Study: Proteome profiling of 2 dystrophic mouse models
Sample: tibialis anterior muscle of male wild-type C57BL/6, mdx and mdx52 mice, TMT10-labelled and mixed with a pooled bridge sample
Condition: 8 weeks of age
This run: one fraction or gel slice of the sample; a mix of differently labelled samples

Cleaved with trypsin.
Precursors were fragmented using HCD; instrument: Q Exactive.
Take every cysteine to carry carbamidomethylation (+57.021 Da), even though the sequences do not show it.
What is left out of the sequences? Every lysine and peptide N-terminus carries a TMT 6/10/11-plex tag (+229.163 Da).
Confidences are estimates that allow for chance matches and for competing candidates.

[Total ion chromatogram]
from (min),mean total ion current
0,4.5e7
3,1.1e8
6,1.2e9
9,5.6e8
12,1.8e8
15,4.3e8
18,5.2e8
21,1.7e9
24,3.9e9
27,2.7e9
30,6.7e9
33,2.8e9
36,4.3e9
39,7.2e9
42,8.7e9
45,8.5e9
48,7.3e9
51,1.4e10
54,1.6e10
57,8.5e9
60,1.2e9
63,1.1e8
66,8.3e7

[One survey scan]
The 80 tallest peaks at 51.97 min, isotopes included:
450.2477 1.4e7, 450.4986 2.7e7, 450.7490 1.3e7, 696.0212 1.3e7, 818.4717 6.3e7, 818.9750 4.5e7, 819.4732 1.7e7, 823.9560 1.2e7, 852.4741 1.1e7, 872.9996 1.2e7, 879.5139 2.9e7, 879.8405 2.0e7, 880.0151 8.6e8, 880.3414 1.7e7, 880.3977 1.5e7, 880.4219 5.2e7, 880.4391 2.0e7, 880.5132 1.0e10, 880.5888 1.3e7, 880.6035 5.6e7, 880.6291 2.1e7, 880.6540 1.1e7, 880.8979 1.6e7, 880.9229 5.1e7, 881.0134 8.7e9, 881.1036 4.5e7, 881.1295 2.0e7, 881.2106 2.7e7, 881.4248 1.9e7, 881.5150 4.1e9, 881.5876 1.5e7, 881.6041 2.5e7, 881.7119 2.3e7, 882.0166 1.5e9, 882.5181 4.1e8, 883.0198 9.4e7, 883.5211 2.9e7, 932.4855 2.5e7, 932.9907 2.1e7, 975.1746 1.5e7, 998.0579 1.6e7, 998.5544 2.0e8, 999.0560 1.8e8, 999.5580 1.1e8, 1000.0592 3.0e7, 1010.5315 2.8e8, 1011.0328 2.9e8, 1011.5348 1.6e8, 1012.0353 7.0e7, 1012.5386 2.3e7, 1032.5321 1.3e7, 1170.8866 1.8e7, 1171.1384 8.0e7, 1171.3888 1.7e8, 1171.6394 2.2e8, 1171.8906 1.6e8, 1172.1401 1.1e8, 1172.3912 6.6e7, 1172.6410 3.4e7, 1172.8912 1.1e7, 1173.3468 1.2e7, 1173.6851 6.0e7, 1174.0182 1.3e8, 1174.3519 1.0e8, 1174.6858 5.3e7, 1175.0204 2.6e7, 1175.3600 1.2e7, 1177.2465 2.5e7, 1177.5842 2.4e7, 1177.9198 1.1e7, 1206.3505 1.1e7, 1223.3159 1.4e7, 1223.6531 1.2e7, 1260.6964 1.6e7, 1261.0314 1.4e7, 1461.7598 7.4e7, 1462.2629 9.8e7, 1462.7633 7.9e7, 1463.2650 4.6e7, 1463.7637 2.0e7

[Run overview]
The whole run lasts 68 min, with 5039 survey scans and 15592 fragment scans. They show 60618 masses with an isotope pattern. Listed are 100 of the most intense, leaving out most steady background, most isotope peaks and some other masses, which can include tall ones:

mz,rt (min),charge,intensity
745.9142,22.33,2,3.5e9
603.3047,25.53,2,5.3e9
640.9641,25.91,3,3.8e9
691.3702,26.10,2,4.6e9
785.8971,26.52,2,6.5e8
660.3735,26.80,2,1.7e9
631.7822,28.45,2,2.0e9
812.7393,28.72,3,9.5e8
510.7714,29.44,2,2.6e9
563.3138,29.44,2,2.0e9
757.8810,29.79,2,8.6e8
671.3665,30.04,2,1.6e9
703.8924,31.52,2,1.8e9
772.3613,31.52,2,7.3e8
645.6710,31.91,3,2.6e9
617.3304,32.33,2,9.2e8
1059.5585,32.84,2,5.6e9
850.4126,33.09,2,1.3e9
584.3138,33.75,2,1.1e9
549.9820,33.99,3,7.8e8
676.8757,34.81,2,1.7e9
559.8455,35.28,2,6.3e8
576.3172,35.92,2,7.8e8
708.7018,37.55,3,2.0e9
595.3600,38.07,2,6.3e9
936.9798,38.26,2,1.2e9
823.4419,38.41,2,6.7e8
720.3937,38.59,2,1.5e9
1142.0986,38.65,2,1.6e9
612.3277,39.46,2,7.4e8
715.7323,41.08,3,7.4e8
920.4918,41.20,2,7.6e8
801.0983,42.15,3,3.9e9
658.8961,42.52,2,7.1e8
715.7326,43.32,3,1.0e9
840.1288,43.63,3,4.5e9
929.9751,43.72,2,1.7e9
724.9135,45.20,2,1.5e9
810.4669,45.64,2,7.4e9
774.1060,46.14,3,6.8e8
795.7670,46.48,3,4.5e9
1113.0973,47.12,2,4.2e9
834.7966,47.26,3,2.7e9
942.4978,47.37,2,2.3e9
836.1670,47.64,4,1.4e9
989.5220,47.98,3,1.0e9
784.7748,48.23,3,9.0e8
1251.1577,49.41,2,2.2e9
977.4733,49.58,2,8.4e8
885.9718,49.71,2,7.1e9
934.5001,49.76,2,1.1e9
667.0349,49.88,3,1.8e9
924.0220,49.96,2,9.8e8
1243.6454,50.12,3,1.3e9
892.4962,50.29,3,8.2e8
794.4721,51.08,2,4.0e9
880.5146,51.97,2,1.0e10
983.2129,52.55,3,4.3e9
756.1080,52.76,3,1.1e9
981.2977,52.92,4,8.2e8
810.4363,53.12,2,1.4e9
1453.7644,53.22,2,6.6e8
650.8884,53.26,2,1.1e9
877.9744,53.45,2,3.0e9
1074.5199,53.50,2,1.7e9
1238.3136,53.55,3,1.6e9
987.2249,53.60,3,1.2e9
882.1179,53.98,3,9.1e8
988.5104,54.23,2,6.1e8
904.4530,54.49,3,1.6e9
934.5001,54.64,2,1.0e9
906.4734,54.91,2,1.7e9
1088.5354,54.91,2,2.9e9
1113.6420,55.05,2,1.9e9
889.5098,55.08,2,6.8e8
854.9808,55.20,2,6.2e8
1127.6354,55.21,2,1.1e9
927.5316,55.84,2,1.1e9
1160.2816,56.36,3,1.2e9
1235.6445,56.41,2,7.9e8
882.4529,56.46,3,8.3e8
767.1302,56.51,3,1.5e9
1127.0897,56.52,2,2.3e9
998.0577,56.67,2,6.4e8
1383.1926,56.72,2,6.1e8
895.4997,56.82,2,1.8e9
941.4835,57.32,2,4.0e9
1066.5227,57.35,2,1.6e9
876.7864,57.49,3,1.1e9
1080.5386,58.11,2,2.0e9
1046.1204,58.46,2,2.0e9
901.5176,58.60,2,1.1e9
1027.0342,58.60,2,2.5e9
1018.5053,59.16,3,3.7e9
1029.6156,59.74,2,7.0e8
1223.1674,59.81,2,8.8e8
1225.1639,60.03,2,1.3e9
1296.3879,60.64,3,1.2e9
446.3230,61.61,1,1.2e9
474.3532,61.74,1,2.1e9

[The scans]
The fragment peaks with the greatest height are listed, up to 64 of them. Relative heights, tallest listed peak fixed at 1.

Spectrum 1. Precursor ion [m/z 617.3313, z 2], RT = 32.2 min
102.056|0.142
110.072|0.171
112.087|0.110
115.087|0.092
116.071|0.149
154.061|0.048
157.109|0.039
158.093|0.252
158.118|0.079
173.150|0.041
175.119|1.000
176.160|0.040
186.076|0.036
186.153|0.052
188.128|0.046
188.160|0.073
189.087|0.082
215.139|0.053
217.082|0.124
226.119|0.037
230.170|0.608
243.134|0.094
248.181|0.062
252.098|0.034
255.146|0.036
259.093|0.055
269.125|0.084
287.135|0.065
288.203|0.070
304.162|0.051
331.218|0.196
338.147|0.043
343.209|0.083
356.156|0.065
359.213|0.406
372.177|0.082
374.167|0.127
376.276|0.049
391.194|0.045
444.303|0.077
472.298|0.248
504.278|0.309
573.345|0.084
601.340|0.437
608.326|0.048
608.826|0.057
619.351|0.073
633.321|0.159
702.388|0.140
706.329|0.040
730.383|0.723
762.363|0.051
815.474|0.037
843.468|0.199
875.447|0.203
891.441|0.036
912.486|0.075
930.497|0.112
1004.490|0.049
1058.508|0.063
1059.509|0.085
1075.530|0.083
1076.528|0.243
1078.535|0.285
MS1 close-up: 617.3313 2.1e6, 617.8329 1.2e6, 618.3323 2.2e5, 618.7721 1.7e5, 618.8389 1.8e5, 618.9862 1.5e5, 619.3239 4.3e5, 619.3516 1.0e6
Call: ELEEISER
Posterior probability: 50%
Competing matches: ELEELSER - 50%
Peak labels under the best match: 175.12 [y(1) +R], 304.16 [y(2) +E], 391.19 [y(3) +S], 504.28 [y(4) +I], 633.32 [y(5) +E], 762.36 [y(6) +E], 875.45 [y(7) +L], 359.21 [b(1) +E], 472.30 [b(2) +L], 601.34 [b(3) +E], 730.38 [b(4) +E], 843.47 [b(5) +I], 930.50 [b(6) +S], 157.11 [y(1)-H2O], 158.09 [y(1)-NH3], 287.14 [y(2)-NH3], 374.17 [y(3)-NH3], 912.49 [b(6)-H2O], 331.22 [a(1)], 444.30 [a(2)], 573.35 [a(3)], 702.39 [a(4)], 815.47 [a(5)], 608.33 [parent-H2O++], 189.09 [internal SE-CO], 215.14 [internal LE-CO], 217.08 [internal SE], 243.13 [internal LE], 259.09 [internal EE], 372.18 [internal LEE], 102.06 [imm E], 112.09 [imm R-NH3], 230.17 [tag ion], 608.83 [parent-H2O++ 13C]

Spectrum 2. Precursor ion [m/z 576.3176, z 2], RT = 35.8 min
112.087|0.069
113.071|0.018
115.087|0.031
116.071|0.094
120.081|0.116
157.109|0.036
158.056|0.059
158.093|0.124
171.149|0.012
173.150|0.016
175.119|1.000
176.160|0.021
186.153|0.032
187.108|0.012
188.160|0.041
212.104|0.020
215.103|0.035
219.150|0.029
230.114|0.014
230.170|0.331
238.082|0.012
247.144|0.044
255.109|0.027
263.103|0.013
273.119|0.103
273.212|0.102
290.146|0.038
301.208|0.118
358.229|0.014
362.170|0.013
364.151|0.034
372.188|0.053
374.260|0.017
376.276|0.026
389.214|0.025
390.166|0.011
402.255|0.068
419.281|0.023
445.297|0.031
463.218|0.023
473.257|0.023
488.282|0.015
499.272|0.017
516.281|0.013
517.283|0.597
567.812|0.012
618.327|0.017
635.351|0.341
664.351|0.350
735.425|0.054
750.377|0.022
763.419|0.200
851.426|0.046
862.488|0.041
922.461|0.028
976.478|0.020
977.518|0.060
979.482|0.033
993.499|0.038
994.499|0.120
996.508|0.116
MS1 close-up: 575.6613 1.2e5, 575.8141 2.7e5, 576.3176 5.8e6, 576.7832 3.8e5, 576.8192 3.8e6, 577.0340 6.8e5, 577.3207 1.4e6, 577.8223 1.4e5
Call: ATDFVVDR
Posterior probability: 99%
Peak labels: 175.12 [y(1) +R], 290.15 [y(2) +D], 389.21 [y(3) +V], 488.28 [y(4) +V], 635.35 [y(5) +F], 750.38 [y(6) +D], 851.43 [y(7) +T], 301.21 [b(1) +A], 402.26 [b(2) +T], 517.28 [b(3) +D], 664.35 [b(4) +F], 763.42 [b(5) +V], 862.49 [b(6) +V], 977.52 [b(7) +D], 157.11 [y(1)-H2O], 158.09 [y(1)-NH3], 273.12 [y(2)-NH3], 372.19 [y(3)-NH3], 618.33 [y(5)-NH3], 499.27 [b(3)-H2O], 273.21 [a(1)], 374.26 [a(2)], 735.43 [a(5)], 187.11 [internal VD-CO], 215.10 [internal VD], 219.15 [internal FV-CO], 247.14 [internal FV], 263.10 [internal DF], 362.17 [internal DFV], 364.15 [internal TDF], 463.22 [internal TDFV], 112.09 [imm R-NH3], 120.08 [imm F], 230.17 [tag ion]

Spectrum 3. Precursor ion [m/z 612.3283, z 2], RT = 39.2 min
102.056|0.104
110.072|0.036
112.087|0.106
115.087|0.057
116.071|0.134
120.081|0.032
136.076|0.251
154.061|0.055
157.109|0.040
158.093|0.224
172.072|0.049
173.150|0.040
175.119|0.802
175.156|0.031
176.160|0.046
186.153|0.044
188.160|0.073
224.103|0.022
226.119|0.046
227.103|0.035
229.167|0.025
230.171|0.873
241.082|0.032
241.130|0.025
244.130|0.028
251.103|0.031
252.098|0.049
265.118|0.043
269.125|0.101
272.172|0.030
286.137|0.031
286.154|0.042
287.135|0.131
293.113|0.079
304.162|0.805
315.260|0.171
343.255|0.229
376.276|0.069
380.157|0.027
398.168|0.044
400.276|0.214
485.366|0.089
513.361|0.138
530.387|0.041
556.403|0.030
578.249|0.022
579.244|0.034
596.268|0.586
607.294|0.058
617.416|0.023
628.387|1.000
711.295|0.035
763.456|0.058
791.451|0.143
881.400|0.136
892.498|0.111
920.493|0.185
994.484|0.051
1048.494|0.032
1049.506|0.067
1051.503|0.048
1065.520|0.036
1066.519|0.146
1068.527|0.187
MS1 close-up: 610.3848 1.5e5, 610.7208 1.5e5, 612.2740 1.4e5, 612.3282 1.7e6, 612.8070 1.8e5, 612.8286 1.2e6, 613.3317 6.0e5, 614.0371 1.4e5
Call: LGLDYEER
Posterior probability: 99%
Peak labels: 175.12 [y(1) +R], 304.16 [y(2) +E], 596.27 [y(4) +YE], 711.30 [y(5) +D], 881.40 [y(7) +GL], 343.26 [b(1) +L], 400.28 [b(2) +G], 513.36 [b(3) +L], 628.39 [b(4) +D], 791.45 [b(5) +Y], 920.49 [b(6) +E], 157.11 [y(1)-H2O], 158.09 [y(1)-NH3], 286.15 [y(2)-H2O], 287.14 [y(2)-NH3], 579.24 [y(4)-NH3], 315.26 [a(1)], 485.37 [a(3)], 763.46 [a(5)], 892.50 [a(6)], 265.12 [internal YE-CO], 293.11 [internal YE], 102.06 [imm E], 112.09 [imm R-NH3], 136.08 [imm Y], 230.17 [tag ion]

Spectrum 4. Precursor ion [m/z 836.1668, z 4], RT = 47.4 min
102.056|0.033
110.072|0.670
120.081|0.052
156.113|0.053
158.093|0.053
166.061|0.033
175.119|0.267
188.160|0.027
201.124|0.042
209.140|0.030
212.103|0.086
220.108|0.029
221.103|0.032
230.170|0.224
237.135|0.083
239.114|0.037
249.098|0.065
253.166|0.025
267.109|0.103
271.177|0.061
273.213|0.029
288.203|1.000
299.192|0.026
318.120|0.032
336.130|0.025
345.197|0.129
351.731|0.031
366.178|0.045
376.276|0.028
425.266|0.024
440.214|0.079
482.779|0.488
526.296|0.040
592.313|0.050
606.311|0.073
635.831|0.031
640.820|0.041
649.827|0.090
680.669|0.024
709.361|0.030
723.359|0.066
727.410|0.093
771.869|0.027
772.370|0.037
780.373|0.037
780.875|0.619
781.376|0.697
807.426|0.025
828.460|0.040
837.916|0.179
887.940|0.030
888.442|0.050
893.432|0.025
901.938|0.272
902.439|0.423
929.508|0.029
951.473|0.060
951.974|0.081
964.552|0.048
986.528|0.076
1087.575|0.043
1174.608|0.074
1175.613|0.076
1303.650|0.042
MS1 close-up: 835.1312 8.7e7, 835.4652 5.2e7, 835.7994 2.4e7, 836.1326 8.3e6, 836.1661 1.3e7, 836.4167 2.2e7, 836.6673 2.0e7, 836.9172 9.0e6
Call: DKFDSCSFDLEVHESTGTTPNIDIR
Posterior probability: 99%
Peak labels: 175.12 [y(1) +R], 288.20 [y(2) +I], 727.41 [y(6)], 828.46 [y(7) +T], 929.51 [y(8) +T], 986.53 [y(9) +G], 1087.58 [y(10) +T], 1174.61 [y(11) +S], 1303.65 [y(12) +E], 345.20 [b(1) +D], 351.73 [b(2)++ +K], 425.27 [b(3)++ +F], 964.55 [b(4) +D], 482.78 [b(4)++], 526.30 [b(5)++ +S], 606.31 [b(6)++ +C], 649.83 [b(7)++ +S], 723.36 [b(8)++ +F], 780.88 [b(9)++ +D], 901.94 [b(11)++ +LE], 951.47 [b(12)++ +V], 158.09 [y(1)-NH3], 271.18 [y(2)-NH3], 640.82 [b(7)-H2O++], 771.87 [b(9)-H2O++], 893.43 [b(11)-NH3++], 209.14 [internal VH-CO], 212.10 [internal PN], 237.14 [internal VH], 239.11 [internal HE-CO], 249.10 [internal HE-H2O], 267.11 [internal HE], 366.18 [internal EVH], 440.21 [internal PNID], 102.06 [imm E], 110.07 [imm H], 120.08 [imm F], 230.17 [tag ion], 772.37 [b(9)-H2O++ 13C], 781.38 [b(9)++ 13C], 902.44 [b(11)++ 13C], 951.97 [b(12)++ 13C], 1175.61 [y(11) 13C]

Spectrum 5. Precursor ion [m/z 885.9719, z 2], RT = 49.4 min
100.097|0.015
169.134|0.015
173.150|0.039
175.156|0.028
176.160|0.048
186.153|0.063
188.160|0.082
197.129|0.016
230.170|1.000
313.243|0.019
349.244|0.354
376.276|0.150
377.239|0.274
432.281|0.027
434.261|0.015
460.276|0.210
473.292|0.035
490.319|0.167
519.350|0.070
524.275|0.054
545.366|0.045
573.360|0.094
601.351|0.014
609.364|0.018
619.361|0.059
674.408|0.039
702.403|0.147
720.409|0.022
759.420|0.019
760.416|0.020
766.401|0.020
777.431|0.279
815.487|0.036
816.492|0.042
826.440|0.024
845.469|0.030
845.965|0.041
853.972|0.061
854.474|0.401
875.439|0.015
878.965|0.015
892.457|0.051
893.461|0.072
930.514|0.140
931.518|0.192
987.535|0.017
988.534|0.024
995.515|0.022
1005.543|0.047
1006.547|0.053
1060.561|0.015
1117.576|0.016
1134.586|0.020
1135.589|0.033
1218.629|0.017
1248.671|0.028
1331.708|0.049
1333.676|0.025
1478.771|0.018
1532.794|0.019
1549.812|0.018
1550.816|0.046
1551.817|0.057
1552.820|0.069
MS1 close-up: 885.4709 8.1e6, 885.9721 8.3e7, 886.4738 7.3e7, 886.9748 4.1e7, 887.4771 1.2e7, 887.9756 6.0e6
Call: FM(ox)IELDGTENK
Posterior probability: 99%
Peak labels: 376.28 [y(1) +K], 490.32 [y(2) +N], 619.36 [y(3) +E], 720.41 [y(4) +T], 777.43 [y(5) +G], 892.46 [y(6) +D], 1005.54 [y(7) +L], 1134.59 [y(8) +E], 377.24 [b(1) +F], 524.28 [b(2) +M(ox)], 766.40 [b(4) +IE], 473.29 [y(2)-NH3], 601.35 [y(3)-H2O], 702.40 [y(4)-H2O], 759.42 [y(5)-H2O], 875.44 [y(6)-NH3], 987.54 [y(7)-H2O], 460.28 [b(2)-CH4SO], 573.36 [b(3)-CH4SO], 815.49 [b(5)-CH4SO], 930.51 [b(6)-CH4SO], 349.24 [a(1)], 609.36 [a(3)], 853.97 [parent-CH4SO++], 230.17 [tag ion], 1006.55 [y(7) 13C]

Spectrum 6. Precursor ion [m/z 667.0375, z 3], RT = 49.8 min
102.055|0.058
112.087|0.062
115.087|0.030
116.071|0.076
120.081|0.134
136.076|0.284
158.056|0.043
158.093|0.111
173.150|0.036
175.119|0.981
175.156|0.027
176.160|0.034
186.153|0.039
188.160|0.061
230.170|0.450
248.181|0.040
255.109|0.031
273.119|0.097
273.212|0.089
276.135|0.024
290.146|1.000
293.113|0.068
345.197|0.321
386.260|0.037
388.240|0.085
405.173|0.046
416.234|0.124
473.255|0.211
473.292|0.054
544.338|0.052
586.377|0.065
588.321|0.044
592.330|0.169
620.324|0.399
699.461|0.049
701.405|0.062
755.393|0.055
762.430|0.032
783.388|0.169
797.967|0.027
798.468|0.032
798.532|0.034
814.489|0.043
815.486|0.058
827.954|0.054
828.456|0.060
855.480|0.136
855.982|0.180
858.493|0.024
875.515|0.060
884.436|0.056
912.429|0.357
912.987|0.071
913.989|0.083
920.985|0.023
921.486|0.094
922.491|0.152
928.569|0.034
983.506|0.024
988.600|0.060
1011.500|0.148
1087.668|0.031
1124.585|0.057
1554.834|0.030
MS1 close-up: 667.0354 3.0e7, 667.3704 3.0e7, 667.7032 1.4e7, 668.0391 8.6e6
Call: DAGFYEVILKDDR
Posterior probability: 99%
Peak labels: 175.12 [y(1) +R], 290.15 [y(2) +D], 405.17 [y(3) +D], 762.43 [y(4) +K], 875.52 [y(5) +L], 988.60 [y(6) +I], 1087.67 [y(7) +V], 544.34 [y(7)++], 827.95 [y(12)++], 345.20 [b(1) +D], 416.23 [b(2) +A], 473.26 [b(3) +G], 620.32 [b(4) +F], 783.39 [b(5) +Y], 912.43 [b(6) +E], 1011.50 [b(7) +V], 1124.59 [b(8) +I], 797.97 [b(10)++ +LK], 855.48 [b(11)++ +D], 912.99 [b(12)++ +D], 158.09 [y(1)-NH3], 273.12 [y(2)-NH3], 858.49 [y(5)-NH3], 388.24 [a(2)], 592.33 [a(4)], 755.39 [a(5)], 884.44 [a(6)], 983.51 [a(7)], 276.14 [internal AGF], 293.11 [internal YE], 473.29 [internal KD], 586.38 [internal LKD], 588.32 [internal KDD], 699.46 [internal ILKD], 701.41 [internal LKDD], 102.06 [imm E], 112.09 [imm R-NH3], 120.08 [imm F], 136.08 [imm Y], 230.17 [tag ion], 798.47 [b(10)++ 13C], 828.46 [y(12)++ 13C], 855.98 [b(11)++ 13C]

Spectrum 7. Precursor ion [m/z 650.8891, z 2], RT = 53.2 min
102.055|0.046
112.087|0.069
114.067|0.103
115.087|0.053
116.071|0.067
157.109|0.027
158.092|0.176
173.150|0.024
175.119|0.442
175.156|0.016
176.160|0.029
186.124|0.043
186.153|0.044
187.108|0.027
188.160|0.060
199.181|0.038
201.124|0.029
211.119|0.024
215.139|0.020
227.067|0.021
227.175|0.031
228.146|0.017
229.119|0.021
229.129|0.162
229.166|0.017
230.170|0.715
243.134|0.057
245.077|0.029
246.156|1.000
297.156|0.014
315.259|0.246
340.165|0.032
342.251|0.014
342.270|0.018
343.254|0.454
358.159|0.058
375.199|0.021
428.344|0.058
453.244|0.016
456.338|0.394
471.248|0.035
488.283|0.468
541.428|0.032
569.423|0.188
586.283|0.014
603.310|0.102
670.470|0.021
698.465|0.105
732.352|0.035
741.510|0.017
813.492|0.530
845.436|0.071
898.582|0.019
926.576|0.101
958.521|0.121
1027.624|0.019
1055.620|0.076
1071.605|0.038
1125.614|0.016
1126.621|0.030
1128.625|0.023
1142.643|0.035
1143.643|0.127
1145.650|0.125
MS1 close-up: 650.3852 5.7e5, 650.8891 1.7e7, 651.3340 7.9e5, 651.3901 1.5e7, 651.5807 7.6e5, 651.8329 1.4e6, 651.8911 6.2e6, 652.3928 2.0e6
Call: LLIEDLEAR
Posterior probability: 99%
Peak labels: 175.12 [y(1) +R], 246.16 [y(2) +A], 375.20 [y(3) +E], 488.28 [y(4) +L], 603.31 [y(5) +D], 732.35 [y(6) +E], 845.44 [y(7) +I], 958.52 [y(8) +L], 343.25 [b(1) +L], 456.34 [b(2) +L], 569.42 [b(3) +I], 698.47 [b(4) +E], 813.49 [b(5) +D], 926.58 [b(6) +L], 1055.62 [b(7) +E], 157.11 [y(1)-H2O], 158.09 [y(1)-NH3], 228.15 [y(2)-H2O], 229.13 [y(2)-NH3], 586.28 [y(5)-NH3], 315.26 [a(1)], 428.34 [a(2)], 541.43 [a(3)], 670.47 [a(4)], 898.58 [a(6)], 1027.62 [a(7)], 199.18 [internal LI-CO], 201.12 [internal DL-CO], 215.14 [internal IE-CO], 227.07 [internal ED-H2O], 227.18 [internal LI], 229.12 [internal DL], 243.13 [internal IE], 245.08 [internal ED], 358.16 [internal IED], 471.25 [internal LIED], 102.06 [imm E], 112.09 [imm R-NH3], 230.17 [tag ion]

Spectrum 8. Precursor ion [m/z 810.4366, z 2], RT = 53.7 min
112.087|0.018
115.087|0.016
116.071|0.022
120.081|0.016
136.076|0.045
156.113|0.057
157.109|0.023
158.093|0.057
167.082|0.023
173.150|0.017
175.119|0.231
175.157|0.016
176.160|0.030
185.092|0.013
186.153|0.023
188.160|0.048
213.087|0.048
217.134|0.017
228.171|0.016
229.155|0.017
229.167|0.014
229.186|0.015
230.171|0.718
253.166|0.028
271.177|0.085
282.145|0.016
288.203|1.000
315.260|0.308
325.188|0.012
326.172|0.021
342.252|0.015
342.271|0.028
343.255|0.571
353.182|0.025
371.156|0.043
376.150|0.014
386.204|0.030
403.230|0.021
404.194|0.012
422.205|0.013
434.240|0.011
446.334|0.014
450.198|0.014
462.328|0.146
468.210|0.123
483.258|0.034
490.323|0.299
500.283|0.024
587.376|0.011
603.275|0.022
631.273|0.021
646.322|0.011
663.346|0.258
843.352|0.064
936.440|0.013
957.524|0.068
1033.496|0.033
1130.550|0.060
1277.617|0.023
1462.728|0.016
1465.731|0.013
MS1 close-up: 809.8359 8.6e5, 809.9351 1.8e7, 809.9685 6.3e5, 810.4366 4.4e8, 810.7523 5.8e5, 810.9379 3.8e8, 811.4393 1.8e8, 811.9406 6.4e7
Call: LFPPSADYPDLR
Posterior probability: 99%
Peak labels: 175.12 [y(1) +R], 288.20 [y(2) +L], 403.23 [y(3) +D], 500.28 [y(4) +P], 663.35 [y(5) +Y], 936.44 [y(8) +SAD], 1033.50 [y(9) +P], 1130.55 [y(10) +P], 1277.62 [y(11) +F], 343.26 [b(1) +L], 490.32 [b(2) +F], 587.38 [b(3) +P], 957.52 [b(7)], 157.11 [y(1)-H2O], 158.09 [y(1)-NH3], 271.18 [y(2)-NH3], 386.20 [y(3)-NH3], 483.26 [y(4)-NH3], 646.32 [y(5)-NH3], 315.26 [a(1)], 462.33 [a(2)], 167.08 [internal PS-H2O], 185.09 [internal PS], 213.09 [internal PD], 282.15 [internal PPS], 326.17 [internal PDL], 353.18 [internal PPSA], 371.16 [internal PSAD], 376.15 [internal DYP], 468.21 [internal PPSAD], 631.27 [internal PPSADY], 112.09 [imm R-NH3], 120.08 [imm F], 136.08 [imm Y], 230.17 [tag ion]

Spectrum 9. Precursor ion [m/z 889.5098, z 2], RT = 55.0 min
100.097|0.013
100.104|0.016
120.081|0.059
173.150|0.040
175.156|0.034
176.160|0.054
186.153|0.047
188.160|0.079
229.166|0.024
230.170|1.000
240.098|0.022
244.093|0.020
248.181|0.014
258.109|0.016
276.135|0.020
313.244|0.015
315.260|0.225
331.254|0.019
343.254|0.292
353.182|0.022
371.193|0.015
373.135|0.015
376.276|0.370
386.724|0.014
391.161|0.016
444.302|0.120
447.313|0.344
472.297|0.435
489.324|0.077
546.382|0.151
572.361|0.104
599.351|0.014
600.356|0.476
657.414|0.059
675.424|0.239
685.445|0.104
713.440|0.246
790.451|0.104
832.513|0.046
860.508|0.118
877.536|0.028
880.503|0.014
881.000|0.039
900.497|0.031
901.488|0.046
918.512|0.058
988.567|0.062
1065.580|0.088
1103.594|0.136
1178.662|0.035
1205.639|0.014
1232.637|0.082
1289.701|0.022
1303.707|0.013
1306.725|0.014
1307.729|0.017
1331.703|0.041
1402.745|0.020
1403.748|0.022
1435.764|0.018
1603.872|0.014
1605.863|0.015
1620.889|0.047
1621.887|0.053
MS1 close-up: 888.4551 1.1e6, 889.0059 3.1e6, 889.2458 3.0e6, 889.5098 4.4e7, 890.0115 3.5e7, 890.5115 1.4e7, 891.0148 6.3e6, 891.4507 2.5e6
Call: LEQLFQDEVAK
Posterior probability: 99%
Peak labels: 376.28 [y(1) +K], 447.31 [y(2) +A], 546.38 [y(3) +V], 675.42 [y(4) +E], 790.45 [y(5) +D], 918.51 [y(6) +Q], 1065.58 [y(7) +F], 1178.66 [y(8) +L], 1306.73 [y(9) +Q], 1435.76 [y(10) +E], 343.25 [b(1) +L], 472.30 [b(2) +E], 600.36 [b(3) +Q], 713.44 [b(4) +L], 860.51 [b(5) +F], 988.57 [b(6) +Q], 1103.59 [b(7) +D], 1232.64 [b(8) +E], 1331.70 [b(9) +V], 1402.75 [b(10) +A], 657.41 [y(4)-H2O], 386.72 [y(5)-H2O++], 900.50 [y(6)-H2O], 901.49 [y(6)-NH3], 1289.70 [y(9)-NH3], 315.26 [a(1)], 444.30 [a(2)], 572.36 [a(3)], 685.45 [a(4)], 832.51 [a(5)], 1303.71 [a(9)], 880.50 [parent-H2O++], 881.00 [parent-NH3++], 240.10 [internal EQ-H2O], 244.09 [internal QD], 258.11 [internal EQ], 276.14 [internal FQ], 353.18 [internal EQL-H2O], 371.19 [internal EQL], 373.14 [internal QDE], 391.16 [internal FQD], 120.08 [imm F], 230.17 [tag ion], 1307.73 [y(9) 13C], 1403.75 [b(10) 13C]

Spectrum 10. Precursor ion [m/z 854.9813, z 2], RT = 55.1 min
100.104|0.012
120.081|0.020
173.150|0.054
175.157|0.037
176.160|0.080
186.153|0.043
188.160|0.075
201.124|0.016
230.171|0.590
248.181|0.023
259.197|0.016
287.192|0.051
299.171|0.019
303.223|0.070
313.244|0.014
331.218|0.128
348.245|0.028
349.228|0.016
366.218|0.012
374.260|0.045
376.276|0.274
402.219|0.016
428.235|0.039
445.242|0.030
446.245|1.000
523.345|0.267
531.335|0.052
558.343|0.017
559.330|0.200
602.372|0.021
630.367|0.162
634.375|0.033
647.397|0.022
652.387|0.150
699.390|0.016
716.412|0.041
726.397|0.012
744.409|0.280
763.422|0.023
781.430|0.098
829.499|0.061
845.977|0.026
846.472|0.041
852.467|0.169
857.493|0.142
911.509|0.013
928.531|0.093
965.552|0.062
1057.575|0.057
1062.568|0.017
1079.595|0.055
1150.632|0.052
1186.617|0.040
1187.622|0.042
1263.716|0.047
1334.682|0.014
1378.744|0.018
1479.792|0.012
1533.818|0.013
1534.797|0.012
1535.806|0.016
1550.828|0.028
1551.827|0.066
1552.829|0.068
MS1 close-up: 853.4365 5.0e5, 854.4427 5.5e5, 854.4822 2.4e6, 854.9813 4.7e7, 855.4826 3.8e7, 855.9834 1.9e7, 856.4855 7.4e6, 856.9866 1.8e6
Call: TDIANLAEEFK
Posterior probability: 99%
Peak labels: 376.28 [y(1) +K], 523.35 [y(2) +F], 652.39 [y(3) +E], 781.43 [y(4) +E], 852.47 [y(5) +A], 965.55 [y(6) +L], 1079.60 [y(7) +N], 1150.63 [y(8) +A], 1263.72 [y(9) +I], 1378.74 [y(10) +D], 331.22 [b(1) +T], 446.25 [b(2) +D], 559.33 [b(3) +I], 630.37 [b(4) +A], 744.41 [b(5) +N], 857.49 [b(6) +L], 928.53 [b(7) +A], 1057.58 [b(8) +E], 1186.62 [b(9) +E], 634.38 [y(3)-H2O], 763.42 [y(4)-H2O], 1062.57 [y(7)-NH3], 428.24 [b(2)-H2O], 726.40 [b(5)-H2O], 911.51 [b(7)-NH3], 303.22 [a(1)], 531.34 [a(3)], 602.37 [a(4)], 716.41 [a(5)], 829.50 [a(6)], 845.98 [parent-H2O++], 846.47 [parent-NH3++], 299.17 [internal IAN], 120.08 [imm F], 230.17 [tag ion], 1187.62 [b(9) 13C]

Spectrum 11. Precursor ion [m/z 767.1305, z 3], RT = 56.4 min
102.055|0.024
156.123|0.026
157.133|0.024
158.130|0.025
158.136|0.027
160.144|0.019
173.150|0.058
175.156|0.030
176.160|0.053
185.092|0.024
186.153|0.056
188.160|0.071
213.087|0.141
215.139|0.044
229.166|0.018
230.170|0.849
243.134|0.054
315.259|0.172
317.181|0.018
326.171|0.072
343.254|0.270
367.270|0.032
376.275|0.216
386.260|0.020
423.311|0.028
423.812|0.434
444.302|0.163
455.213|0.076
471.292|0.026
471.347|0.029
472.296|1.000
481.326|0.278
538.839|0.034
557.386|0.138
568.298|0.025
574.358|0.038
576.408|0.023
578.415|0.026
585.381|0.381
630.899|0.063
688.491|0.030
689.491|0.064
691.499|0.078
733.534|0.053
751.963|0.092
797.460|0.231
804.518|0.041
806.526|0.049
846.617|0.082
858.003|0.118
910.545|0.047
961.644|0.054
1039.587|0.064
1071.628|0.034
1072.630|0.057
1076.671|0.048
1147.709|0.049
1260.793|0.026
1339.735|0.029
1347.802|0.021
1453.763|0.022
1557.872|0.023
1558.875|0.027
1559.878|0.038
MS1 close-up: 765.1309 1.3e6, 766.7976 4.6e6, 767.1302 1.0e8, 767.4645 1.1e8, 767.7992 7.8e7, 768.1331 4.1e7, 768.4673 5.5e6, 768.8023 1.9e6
Call: LEIPDLELADDLKK
Posterior probability: 99%
Peak labels: 376.28 [y(1) +K], 733.53 [y(2) +K], 367.27 [y(2)++], 846.62 [y(3) +L], 423.81 [y(3)++], 961.64 [y(4) +D], 481.33 [y(4)++], 1076.67 [y(5) +D], 538.84 [y(5)++], 1147.71 [y(6) +A], 574.36 [y(6)++], 1260.79 [y(7) +L], 630.90 [y(7)++], 751.96 [y(9)++ +LE], 858.00 [y(11)++ +PD], 343.25 [b(1) +L], 472.30 [b(2) +E], 585.38 [b(3) +I], 797.46 [b(5) +PD], 910.55 [b(6) +L], 1039.59 [b(7) +E], 1453.76 [b(11)], 315.26 [a(1)], 444.30 [a(2)], 557.39 [a(3)], 185.09 [internal PD-CO], 213.09 [internal PD], 215.14 [internal EI-CO], 243.13 [internal EI], 326.17 [internal IPD], 455.21 [internal EIPD], 471.35 [internal LK], 568.30 [internal PDLEL], 102.06 [imm E], 230.17 [tag ion]

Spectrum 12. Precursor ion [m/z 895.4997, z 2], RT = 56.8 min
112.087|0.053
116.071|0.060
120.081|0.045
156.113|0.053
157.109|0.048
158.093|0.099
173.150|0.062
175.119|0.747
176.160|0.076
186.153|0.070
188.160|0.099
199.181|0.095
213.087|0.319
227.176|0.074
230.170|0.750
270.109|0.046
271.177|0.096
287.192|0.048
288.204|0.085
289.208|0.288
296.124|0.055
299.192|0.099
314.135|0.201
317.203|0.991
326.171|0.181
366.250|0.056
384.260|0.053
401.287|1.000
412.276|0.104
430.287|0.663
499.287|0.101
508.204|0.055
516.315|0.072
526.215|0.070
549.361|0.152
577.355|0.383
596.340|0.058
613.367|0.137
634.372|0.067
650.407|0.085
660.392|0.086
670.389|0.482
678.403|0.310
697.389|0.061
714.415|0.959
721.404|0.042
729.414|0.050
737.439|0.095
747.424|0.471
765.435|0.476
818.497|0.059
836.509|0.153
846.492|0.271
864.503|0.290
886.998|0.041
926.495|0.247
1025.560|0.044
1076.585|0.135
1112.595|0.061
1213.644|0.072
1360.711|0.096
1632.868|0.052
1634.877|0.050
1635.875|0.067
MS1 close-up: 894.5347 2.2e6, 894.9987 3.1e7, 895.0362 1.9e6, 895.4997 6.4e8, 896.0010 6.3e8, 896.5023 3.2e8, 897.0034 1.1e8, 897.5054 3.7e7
Call: SIFTSVPDTPDLLR
Posterior probability: 99%
Peak labels: 175.12 [y(1) +R], 288.20 [y(2) +L], 401.29 [y(3) +L], 516.32 [y(4) +D], 613.37 [y(5) +P], 714.42 [y(6) +T], 926.50 [y(8) +PD], 1025.56 [y(9) +V], 1112.60 [y(10) +S], 1213.64 [y(11) +T], 1360.71 [y(12) +F], 317.20 [b(1) +S], 430.29 [b(2) +I], 577.36 [b(3) +F], 678.40 [b(4) +T], 765.44 [b(5) +S], 864.50 [b(6) +V], 1076.59 [b(8) +PD], 157.11 [y(1)-H2O], 158.09 [y(1)-NH3], 271.18 [y(2)-NH3], 384.26 [y(3)-NH3], 499.29 [y(4)-NH3], 596.34 [y(5)-NH3], 697.39 [y(6)-NH3], 412.28 [b(2)-H2O], 660.39 [b(4)-H2O], 747.42 [b(5)-H2O], 846.49 [b(6)-H2O], 289.21 [a(1)], 549.36 [a(3)], 650.41 [a(4)], 737.44 [a(5)], 836.51 [a(6)], 199.18 [internal LL-CO], 213.09 [internal PD], 227.18 [internal LL], 296.12 [internal PDT-H2O], 314.14 [internal PDT], 326.17 [internal PDL], 526.22 [internal PDTPD], 112.09 [imm R-NH3], 120.08 [imm F], 230.17 [tag ion]

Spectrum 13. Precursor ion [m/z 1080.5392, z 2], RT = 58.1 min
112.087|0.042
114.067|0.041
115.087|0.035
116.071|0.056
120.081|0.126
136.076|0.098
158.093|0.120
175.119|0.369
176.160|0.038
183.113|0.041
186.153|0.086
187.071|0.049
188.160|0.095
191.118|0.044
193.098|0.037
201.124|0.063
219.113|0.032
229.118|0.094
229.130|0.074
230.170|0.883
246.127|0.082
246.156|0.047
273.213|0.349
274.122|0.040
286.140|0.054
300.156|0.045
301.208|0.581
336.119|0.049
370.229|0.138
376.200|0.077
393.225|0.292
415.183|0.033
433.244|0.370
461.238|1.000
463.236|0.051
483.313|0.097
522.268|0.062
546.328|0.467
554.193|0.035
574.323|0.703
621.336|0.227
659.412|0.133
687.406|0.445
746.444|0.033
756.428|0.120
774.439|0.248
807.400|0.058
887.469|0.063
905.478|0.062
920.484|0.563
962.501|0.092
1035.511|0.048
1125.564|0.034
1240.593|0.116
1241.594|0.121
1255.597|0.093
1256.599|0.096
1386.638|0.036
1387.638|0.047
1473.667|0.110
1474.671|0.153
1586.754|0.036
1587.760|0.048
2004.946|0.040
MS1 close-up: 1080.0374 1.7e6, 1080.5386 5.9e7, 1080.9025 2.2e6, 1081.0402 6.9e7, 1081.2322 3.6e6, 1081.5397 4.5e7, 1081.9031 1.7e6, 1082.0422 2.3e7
Call: ACLISMGYDLGEVEFAR
Posterior probability: 99%
Peak labels: 175.12 [y(1) +R], 246.16 [y(2) +A], 393.23 [y(3) +F], 522.27 [y(4) +E], 621.34 [y(5) +V], 807.40 [y(7) +GE], 920.48 [y(8) +L], 1035.51 [y(9) +D], 1255.60 [y(11) +GY], 1386.64 [y(12) +M], 1473.67 [y(13) +S], 1586.75 [y(14) +I], 301.21 [b(1) +A], 461.24 [b(2) +C], 574.32 [b(3) +L], 687.41 [b(4) +I], 774.44 [b(5) +S], 905.48 [b(6) +M], 962.50 [b(7) +G], 1125.56 [b(8) +Y], 1240.59 [b(9) +D], 158.09 [y(1)-NH3], 229.13 [y(2)-NH3], 376.20 [y(3)-NH3], 756.43 [b(5)-H2O], 887.47 [b(6)-H2O], 273.21 [a(1)], 433.24 [a(2)], 546.33 [a(3)], 659.41 [a(4)], 746.44 [a(5)], 183.11 [internal IS-H2O], 187.07 [internal GE], 191.12 [internal FA-CO], 201.12 [internal IS], 219.11 [internal FA], 229.12 [internal DL], 246.13 [internal CL-CO], 274.12 [internal CL], 286.14 [internal DLG], 300.16 [internal LGE], 336.12 [internal GYD], 415.18 [internal DLGE], 112.09 [imm R-NH3], 120.08 [imm F], 136.08 [imm Y], 230.17 [tag ion], 1241.59 [b(9) 13C], 1256.60 [y(11) 13C], 1387.64 [y(12) 13C], 1474.67 [y(13) 13C], 1587.76 [y(14) 13C]

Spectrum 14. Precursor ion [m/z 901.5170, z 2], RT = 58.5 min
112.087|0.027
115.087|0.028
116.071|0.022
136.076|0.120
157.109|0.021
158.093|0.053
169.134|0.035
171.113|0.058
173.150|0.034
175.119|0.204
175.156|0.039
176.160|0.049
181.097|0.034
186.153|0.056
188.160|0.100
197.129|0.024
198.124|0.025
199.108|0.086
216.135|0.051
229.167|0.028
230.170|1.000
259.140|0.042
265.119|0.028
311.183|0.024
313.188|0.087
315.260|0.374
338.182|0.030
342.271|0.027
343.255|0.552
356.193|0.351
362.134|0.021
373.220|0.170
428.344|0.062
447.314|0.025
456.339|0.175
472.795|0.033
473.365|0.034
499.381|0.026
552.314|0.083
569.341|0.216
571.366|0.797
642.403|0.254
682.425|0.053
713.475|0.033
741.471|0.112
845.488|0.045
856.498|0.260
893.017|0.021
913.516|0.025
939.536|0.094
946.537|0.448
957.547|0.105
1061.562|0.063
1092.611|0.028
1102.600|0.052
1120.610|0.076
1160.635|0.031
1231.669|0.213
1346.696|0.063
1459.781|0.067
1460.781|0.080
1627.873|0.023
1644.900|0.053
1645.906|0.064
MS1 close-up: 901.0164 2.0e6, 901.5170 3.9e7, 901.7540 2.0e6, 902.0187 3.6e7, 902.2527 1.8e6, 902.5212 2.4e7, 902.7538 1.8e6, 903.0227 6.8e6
Call: LLDAVDTYIPVPTR
Posterior probability: 99%
Peak labels: 175.12 [y(1) +R], 373.22 [y(3) +PT], 569.34 [y(5) +PV], 682.43 [y(6) +I], 845.49 [y(7) +Y], 946.54 [y(8) +T], 1061.56 [y(9) +D], 1160.64 [y(10) +V], 1231.67 [y(11) +A], 1346.70 [y(12) +D], 1459.78 [y(13) +L], 343.26 [b(1) +L], 456.34 [b(2) +L], 571.37 [b(3) +D], 642.40 [b(4) +A], 741.47 [b(5) +V], 856.50 [b(6) +D], 957.55 [b(7) +T], 1120.61 [b(8) +Y], 157.11 [y(1)-H2O], 158.09 [y(1)-NH3], 259.14 [y(2)-NH3], 356.19 [y(3)-NH3], 552.31 [y(5)-NH3], 939.54 [b(7)-H2O], 1102.60 [b(8)-H2O], 315.26 [a(1)], 428.34 [a(2)], 713.48 [a(5)], 1092.61 [a(8)], 169.13 [internal PV-CO], 171.11 [internal AV], 181.10 [internal PT-H2O], 197.13 [internal PV], 199.11 [internal PT], 265.12 [internal TY], 112.09 [imm R-NH3], 136.08 [imm Y], 230.17 [tag ion], 1460.78 [y(13) 13C]

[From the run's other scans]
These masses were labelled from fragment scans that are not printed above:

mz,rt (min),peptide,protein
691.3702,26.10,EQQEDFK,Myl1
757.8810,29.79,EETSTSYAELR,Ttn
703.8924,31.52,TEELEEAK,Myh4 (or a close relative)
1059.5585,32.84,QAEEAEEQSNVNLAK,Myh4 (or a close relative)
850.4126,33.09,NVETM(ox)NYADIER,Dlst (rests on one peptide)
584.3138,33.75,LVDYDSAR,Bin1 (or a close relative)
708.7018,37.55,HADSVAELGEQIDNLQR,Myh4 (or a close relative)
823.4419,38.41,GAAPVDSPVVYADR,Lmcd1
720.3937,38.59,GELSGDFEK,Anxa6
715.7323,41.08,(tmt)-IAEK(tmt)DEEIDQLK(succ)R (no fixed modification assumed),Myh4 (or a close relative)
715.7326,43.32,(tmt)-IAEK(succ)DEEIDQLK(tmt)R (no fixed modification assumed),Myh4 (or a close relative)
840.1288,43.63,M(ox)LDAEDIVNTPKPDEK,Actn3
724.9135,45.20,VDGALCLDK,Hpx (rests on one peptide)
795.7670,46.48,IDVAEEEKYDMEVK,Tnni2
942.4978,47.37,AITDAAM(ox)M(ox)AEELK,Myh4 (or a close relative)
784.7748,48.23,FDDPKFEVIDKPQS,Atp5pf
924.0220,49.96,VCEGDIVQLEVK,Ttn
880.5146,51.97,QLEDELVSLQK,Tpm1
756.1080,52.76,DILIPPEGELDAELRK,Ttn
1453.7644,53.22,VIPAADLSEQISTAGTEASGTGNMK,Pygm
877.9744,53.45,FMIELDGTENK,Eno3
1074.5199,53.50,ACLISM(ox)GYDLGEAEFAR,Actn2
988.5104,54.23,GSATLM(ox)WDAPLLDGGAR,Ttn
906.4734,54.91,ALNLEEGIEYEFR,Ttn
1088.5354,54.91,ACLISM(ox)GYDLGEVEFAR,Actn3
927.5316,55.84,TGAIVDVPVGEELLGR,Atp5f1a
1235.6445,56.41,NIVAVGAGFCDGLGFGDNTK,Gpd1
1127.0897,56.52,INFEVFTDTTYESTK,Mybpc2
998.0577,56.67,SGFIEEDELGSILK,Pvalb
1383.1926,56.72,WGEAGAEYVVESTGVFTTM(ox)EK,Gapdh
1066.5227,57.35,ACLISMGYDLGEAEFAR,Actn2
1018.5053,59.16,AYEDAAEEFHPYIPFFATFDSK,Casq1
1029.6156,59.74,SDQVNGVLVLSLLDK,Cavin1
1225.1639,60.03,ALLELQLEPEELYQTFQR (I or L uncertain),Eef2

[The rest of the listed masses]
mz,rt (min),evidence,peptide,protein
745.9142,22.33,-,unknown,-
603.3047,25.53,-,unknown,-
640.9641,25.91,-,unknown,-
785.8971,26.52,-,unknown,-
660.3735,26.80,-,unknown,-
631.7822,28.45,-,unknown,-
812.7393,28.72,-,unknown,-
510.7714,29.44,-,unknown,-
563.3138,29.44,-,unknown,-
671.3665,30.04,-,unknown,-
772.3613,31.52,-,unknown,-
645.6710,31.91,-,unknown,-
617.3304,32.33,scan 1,ELEEISER (I or L uncertain),Myh4 (or a close relative)
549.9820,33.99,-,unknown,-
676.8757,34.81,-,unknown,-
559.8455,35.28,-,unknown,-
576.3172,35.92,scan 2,ATDFVVDR,Idh2
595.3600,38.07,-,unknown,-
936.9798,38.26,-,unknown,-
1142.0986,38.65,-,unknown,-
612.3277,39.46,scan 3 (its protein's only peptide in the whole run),LGLDYEER,Phb2 (rests on one peptide)
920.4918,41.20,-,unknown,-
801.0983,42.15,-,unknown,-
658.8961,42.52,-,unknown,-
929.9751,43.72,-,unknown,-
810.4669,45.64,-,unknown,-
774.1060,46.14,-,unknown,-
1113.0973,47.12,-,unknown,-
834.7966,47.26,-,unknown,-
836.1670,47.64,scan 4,DKFDSCSFDLEVHESTGTTPNIDIR,Mybpc1
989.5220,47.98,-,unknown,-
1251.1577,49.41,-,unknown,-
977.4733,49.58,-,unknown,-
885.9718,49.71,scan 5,FM(ox)IELDGTENK,Eno3
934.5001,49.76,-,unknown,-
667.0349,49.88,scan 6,DAGFYEVILKDDR,Myom1
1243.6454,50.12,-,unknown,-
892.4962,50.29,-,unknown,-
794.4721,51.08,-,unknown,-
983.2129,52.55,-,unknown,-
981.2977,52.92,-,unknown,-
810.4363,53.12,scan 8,LFPPSADYPDLR,Ckmt2
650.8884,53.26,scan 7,LLIEDLEAR,Ndufa13
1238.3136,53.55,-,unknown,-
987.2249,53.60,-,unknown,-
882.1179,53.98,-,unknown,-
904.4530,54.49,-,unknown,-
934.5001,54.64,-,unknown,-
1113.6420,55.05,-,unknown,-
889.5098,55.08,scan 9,LEQLFQDEVAK,Plec
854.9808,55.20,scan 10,TDIANLAEEFK,Aco2
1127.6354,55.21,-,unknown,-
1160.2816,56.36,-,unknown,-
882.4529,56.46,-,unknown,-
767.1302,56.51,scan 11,LEIPDLELADDLKK,Ttn
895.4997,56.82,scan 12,SIFTSVPDTPDLLR,Neb
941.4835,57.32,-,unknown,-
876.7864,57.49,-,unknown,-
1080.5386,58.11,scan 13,ACLISMGYDLGEVEFAR,Actn3
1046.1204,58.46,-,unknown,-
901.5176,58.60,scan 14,LLDAVDTYIPVPTR,Tufm
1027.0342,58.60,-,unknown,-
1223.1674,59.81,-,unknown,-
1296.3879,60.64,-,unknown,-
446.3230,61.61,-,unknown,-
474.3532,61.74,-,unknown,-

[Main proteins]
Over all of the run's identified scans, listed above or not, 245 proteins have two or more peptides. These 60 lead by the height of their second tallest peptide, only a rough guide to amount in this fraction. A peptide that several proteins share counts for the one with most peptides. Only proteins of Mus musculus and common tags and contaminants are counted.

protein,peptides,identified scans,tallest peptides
"Beta-enolase (Eno3, P21550)",8,35,1.1e10 7.1e9 9.2e7
"Alpha-actinin-3 (Actn3, O88990)",15,37,5.1e9 4.5e9 2.9e9
"Myosin-4 (Myh4, Q5SX39)",70,181,5.6e9 2.3e9 2.0e9
"Titin (Ttn, A2ASS6)",152,205,1.7e9 1.5e9 1.1e9
"Actin, alpha skeletal muscle (Acta1, P68134)",13,66,7.7e9 1.3e9 2.1e8
"Nebulin (Neb, A0A571BF58)",51,74,1.8e9 6.0e8 6.0e8
"Alpha-actinin-2 (Actn2, Q9JI91)",9,22,1.7e9 4.8e8 2.9e7
"Kelch-like protein 41 (Klhl41, A2AUC9)",4,8,5.3e8 4.7e8 3.8e7
"Annexin A6 (Anxa6, P14824)",5,7,1.5e9 4.4e8 2.3e8
"Myosin-binding protein C, slow-type (Mybpc1, Q6P6L5)",14,22,1.4e9 4.1e8 6.3e7
"Tropomyosin alpha-1 chain (Tpm1, P58771)",13,30,1.0e10 3.4e8 1.2e8
"Calsequestrin-1 (Casq1, O09165)",3,6,3.7e9 3.3e8 2.0e6
"Hexokinase-2 (Hk2, O08528)",3,3,4.6e8 3.2e8 9.7e6
"Fructose-bisphosphate aldolase A (Aldoa, P05064)",11,16,3.4e8 2.9e8 2.7e8
"Glycogen debranching enzyme (Agl, F8VPN4)",6,11,3.8e8 2.9e8 3.0e7
"Creatine kinase M-type (Ckm, P07310)",9,19,8.0e9 2.7e8 4.2e7
"Elongation factor Tu, mitochondrial (Tufm, Q8BFR5)",2,3,1.1e9 2.5e8
"Pyruvate kinase PKM (Pkm, P52480)",9,9,3.7e8 2.2e8 2.1e8
"Troponin I, fast skeletal muscle (Tnni2, P13412)",2,23,4.5e9 2.1e8
"Myomesin-1 (Myom1, Q62234)",5,7,1.8e9 2.0e8 3.6e6
"Myosin-1 (Myh1, Q5SX40)",20,26,5.6e8 1.9e8 1.7e8
"ATP synthase F(1) complex subunit alpha, mitochondrial (Atp5f1a, Q03265)",8,14,1.1e9 1.9e8 1.5e8
"Sarcoplasmic/endoplasmic reticulum calcium ATPase 1 (Atp2a1, Q8R429)",15,24,2.5e8 1.6e8 1.4e8
"Electron transfer flavoprotein-ubiquinone oxidoreductase, mitochondrial (Etfdh, Q921G7)",2,3,2.4e8 1.6e8
"Myosin regulatory light chain 11 (Myl11, P97457)",10,24,2.2e8 1.5e8 1.2e8
"Myosin-binding protein C, fast-type (Mybpc2, Q5XKE0)",14,21,2.3e9 1.4e8 1.2e8
"Tropomyosin beta chain (Tpm2, P58774)",9,15,5.2e8 1.4e8 5.6e7
"Glycerol-3-phosphate phosphatase (Pgp, Q8CHP8)",2,2,1.9e8 1.4e8
"Troponin C, skeletal muscle (Tnnc2, P20801)",6,6,2.4e8 1.3e8 7.1e7
"Glycogen phosphorylase, muscle form (Pygm, Q9WUB3)",10,14,6.6e8 1.2e8 8.4e7
"Parvalbumin alpha (Pvalb, P32848)",3,6,6.4e8 1.2e8 2.3e7
"Ryanodine receptor 1 (Ryr1, E9PZQ0)",14,27,2.0e8 1.1e8 6.5e7
"Serpin B6 (Serpinb6, Q60854)",2,5,8.5e8 1.1e8
"Phosphoglucomutase-like protein 5 (Pgm5, Q8BZF8)",2,2,1.0e8 1.0e8
"Phosphoglycerate kinase 1 (Pgk1, P09411)",5,9,1.8e8 9.4e7 1.2e7
"AHNAK nucleoprotein (Ahnak, E9Q616)",9,11,1.8e8 9.1e7 4.6e7
"Large ribosomal subunit protein uL11 (Rpl12, P35979)",2,4,2.7e8 8.8e7
"Filamin-C (Flnc, Q8VHX6)",10,10,1.8e8 8.5e7 2.8e7
"26S proteasome non-ATPase regulatory subunit 2 (Psmd2, Q8VDM4)",2,3,1.2e8 7.5e7
"Serotransferrin (Tf, Q921I1)",4,7,4.0e8 7.0e7 6.7e6
"Troponin T, fast skeletal muscle (Tnnt3, Q9QZ47)",5,8,9.9e7 6.6e7 4.0e7
"Electrogenic aspartate/glutamate antiporter SLC25A12, mitochondrial (Slc25a12, Q8BH59)",5,7,1.2e8 6.1e7 9.4e6
"Myc box-dependent-interacting protein 1 (Bin1, O08539)",3,6,1.1e9 6.1e7 6.4e6
"Serine (or cysteine) peptidase inhibitor, clade A, member 3K (Serpina3k, A0A0R4J0I1)",3,4,9.3e7 5.6e7 7.4e6
"Plectin (Plec, Q9QXS1)",10,12,6.8e8 5.1e7 1.6e7
"Myosin light chain 1/3, skeletal muscle isoform (Myl1, P05977)",5,12,4.6e9 5.0e7 9.0e6
"Leucine-rich PPR motif-containing protein, mitochondrial (Lrpprc, Q6PB66)",2,2,5.2e7 5.0e7
"Beta-globin (Hbbt1, A8DUK2)",3,5,4.6e8 4.8e7 3.9e6
"Leucine--tRNA ligase, cytoplasmic (Lars1, Q8BMJ2)",2,4,4.2e7 4.1e7
"Desmin (Des, P31001)",8,12,2.5e8 4.0e7 3.3e7
"Isoform 2 of LIM domain-binding protein 3 (Ldb3, Q9JKS4-2) (or a close relative)",6,13,5.6e7 3.7e7 1.9e7
"26S proteasome regulatory subunit 8 (Psmc5, P62196)",3,3,2.8e8 3.7e7 2.5e7
"Aconitate hydratase, mitochondrial (Aco2, Q99KI0)",4,6,6.2e8 3.5e7 1.2e7
"ATP synthase peripheral stalk subunit F6, mitochondrial (Atp5pf, P97450)",2,3,9.0e8 3.4e7
"Cystatin-B (Cstb, Q62426)",2,2,2.0e8 3.3e7
"Smoothelin-like protein 2 (Smtnl2, Q8CI12)",2,7,5.5e7 3.2e7
"Eukaryotic translation initiation factor 2 subunit 1 (Eif2s1, Q6ZWX6)",2,2,6.8e7 3.2e7
"Reticulon-4 (Rtn4, Q99P72)",2,2,5.3e7 3.2e7
"ATP synthase F(1) complex catalytic subunit beta, mitochondrial (Atp5f1b, P56480)",5,6,5.7e7 3.1e7 6.8e6
"Myosin light chain 3 (Myl3, P09542)",3,4,1.1e8 3.0e7 6.8e6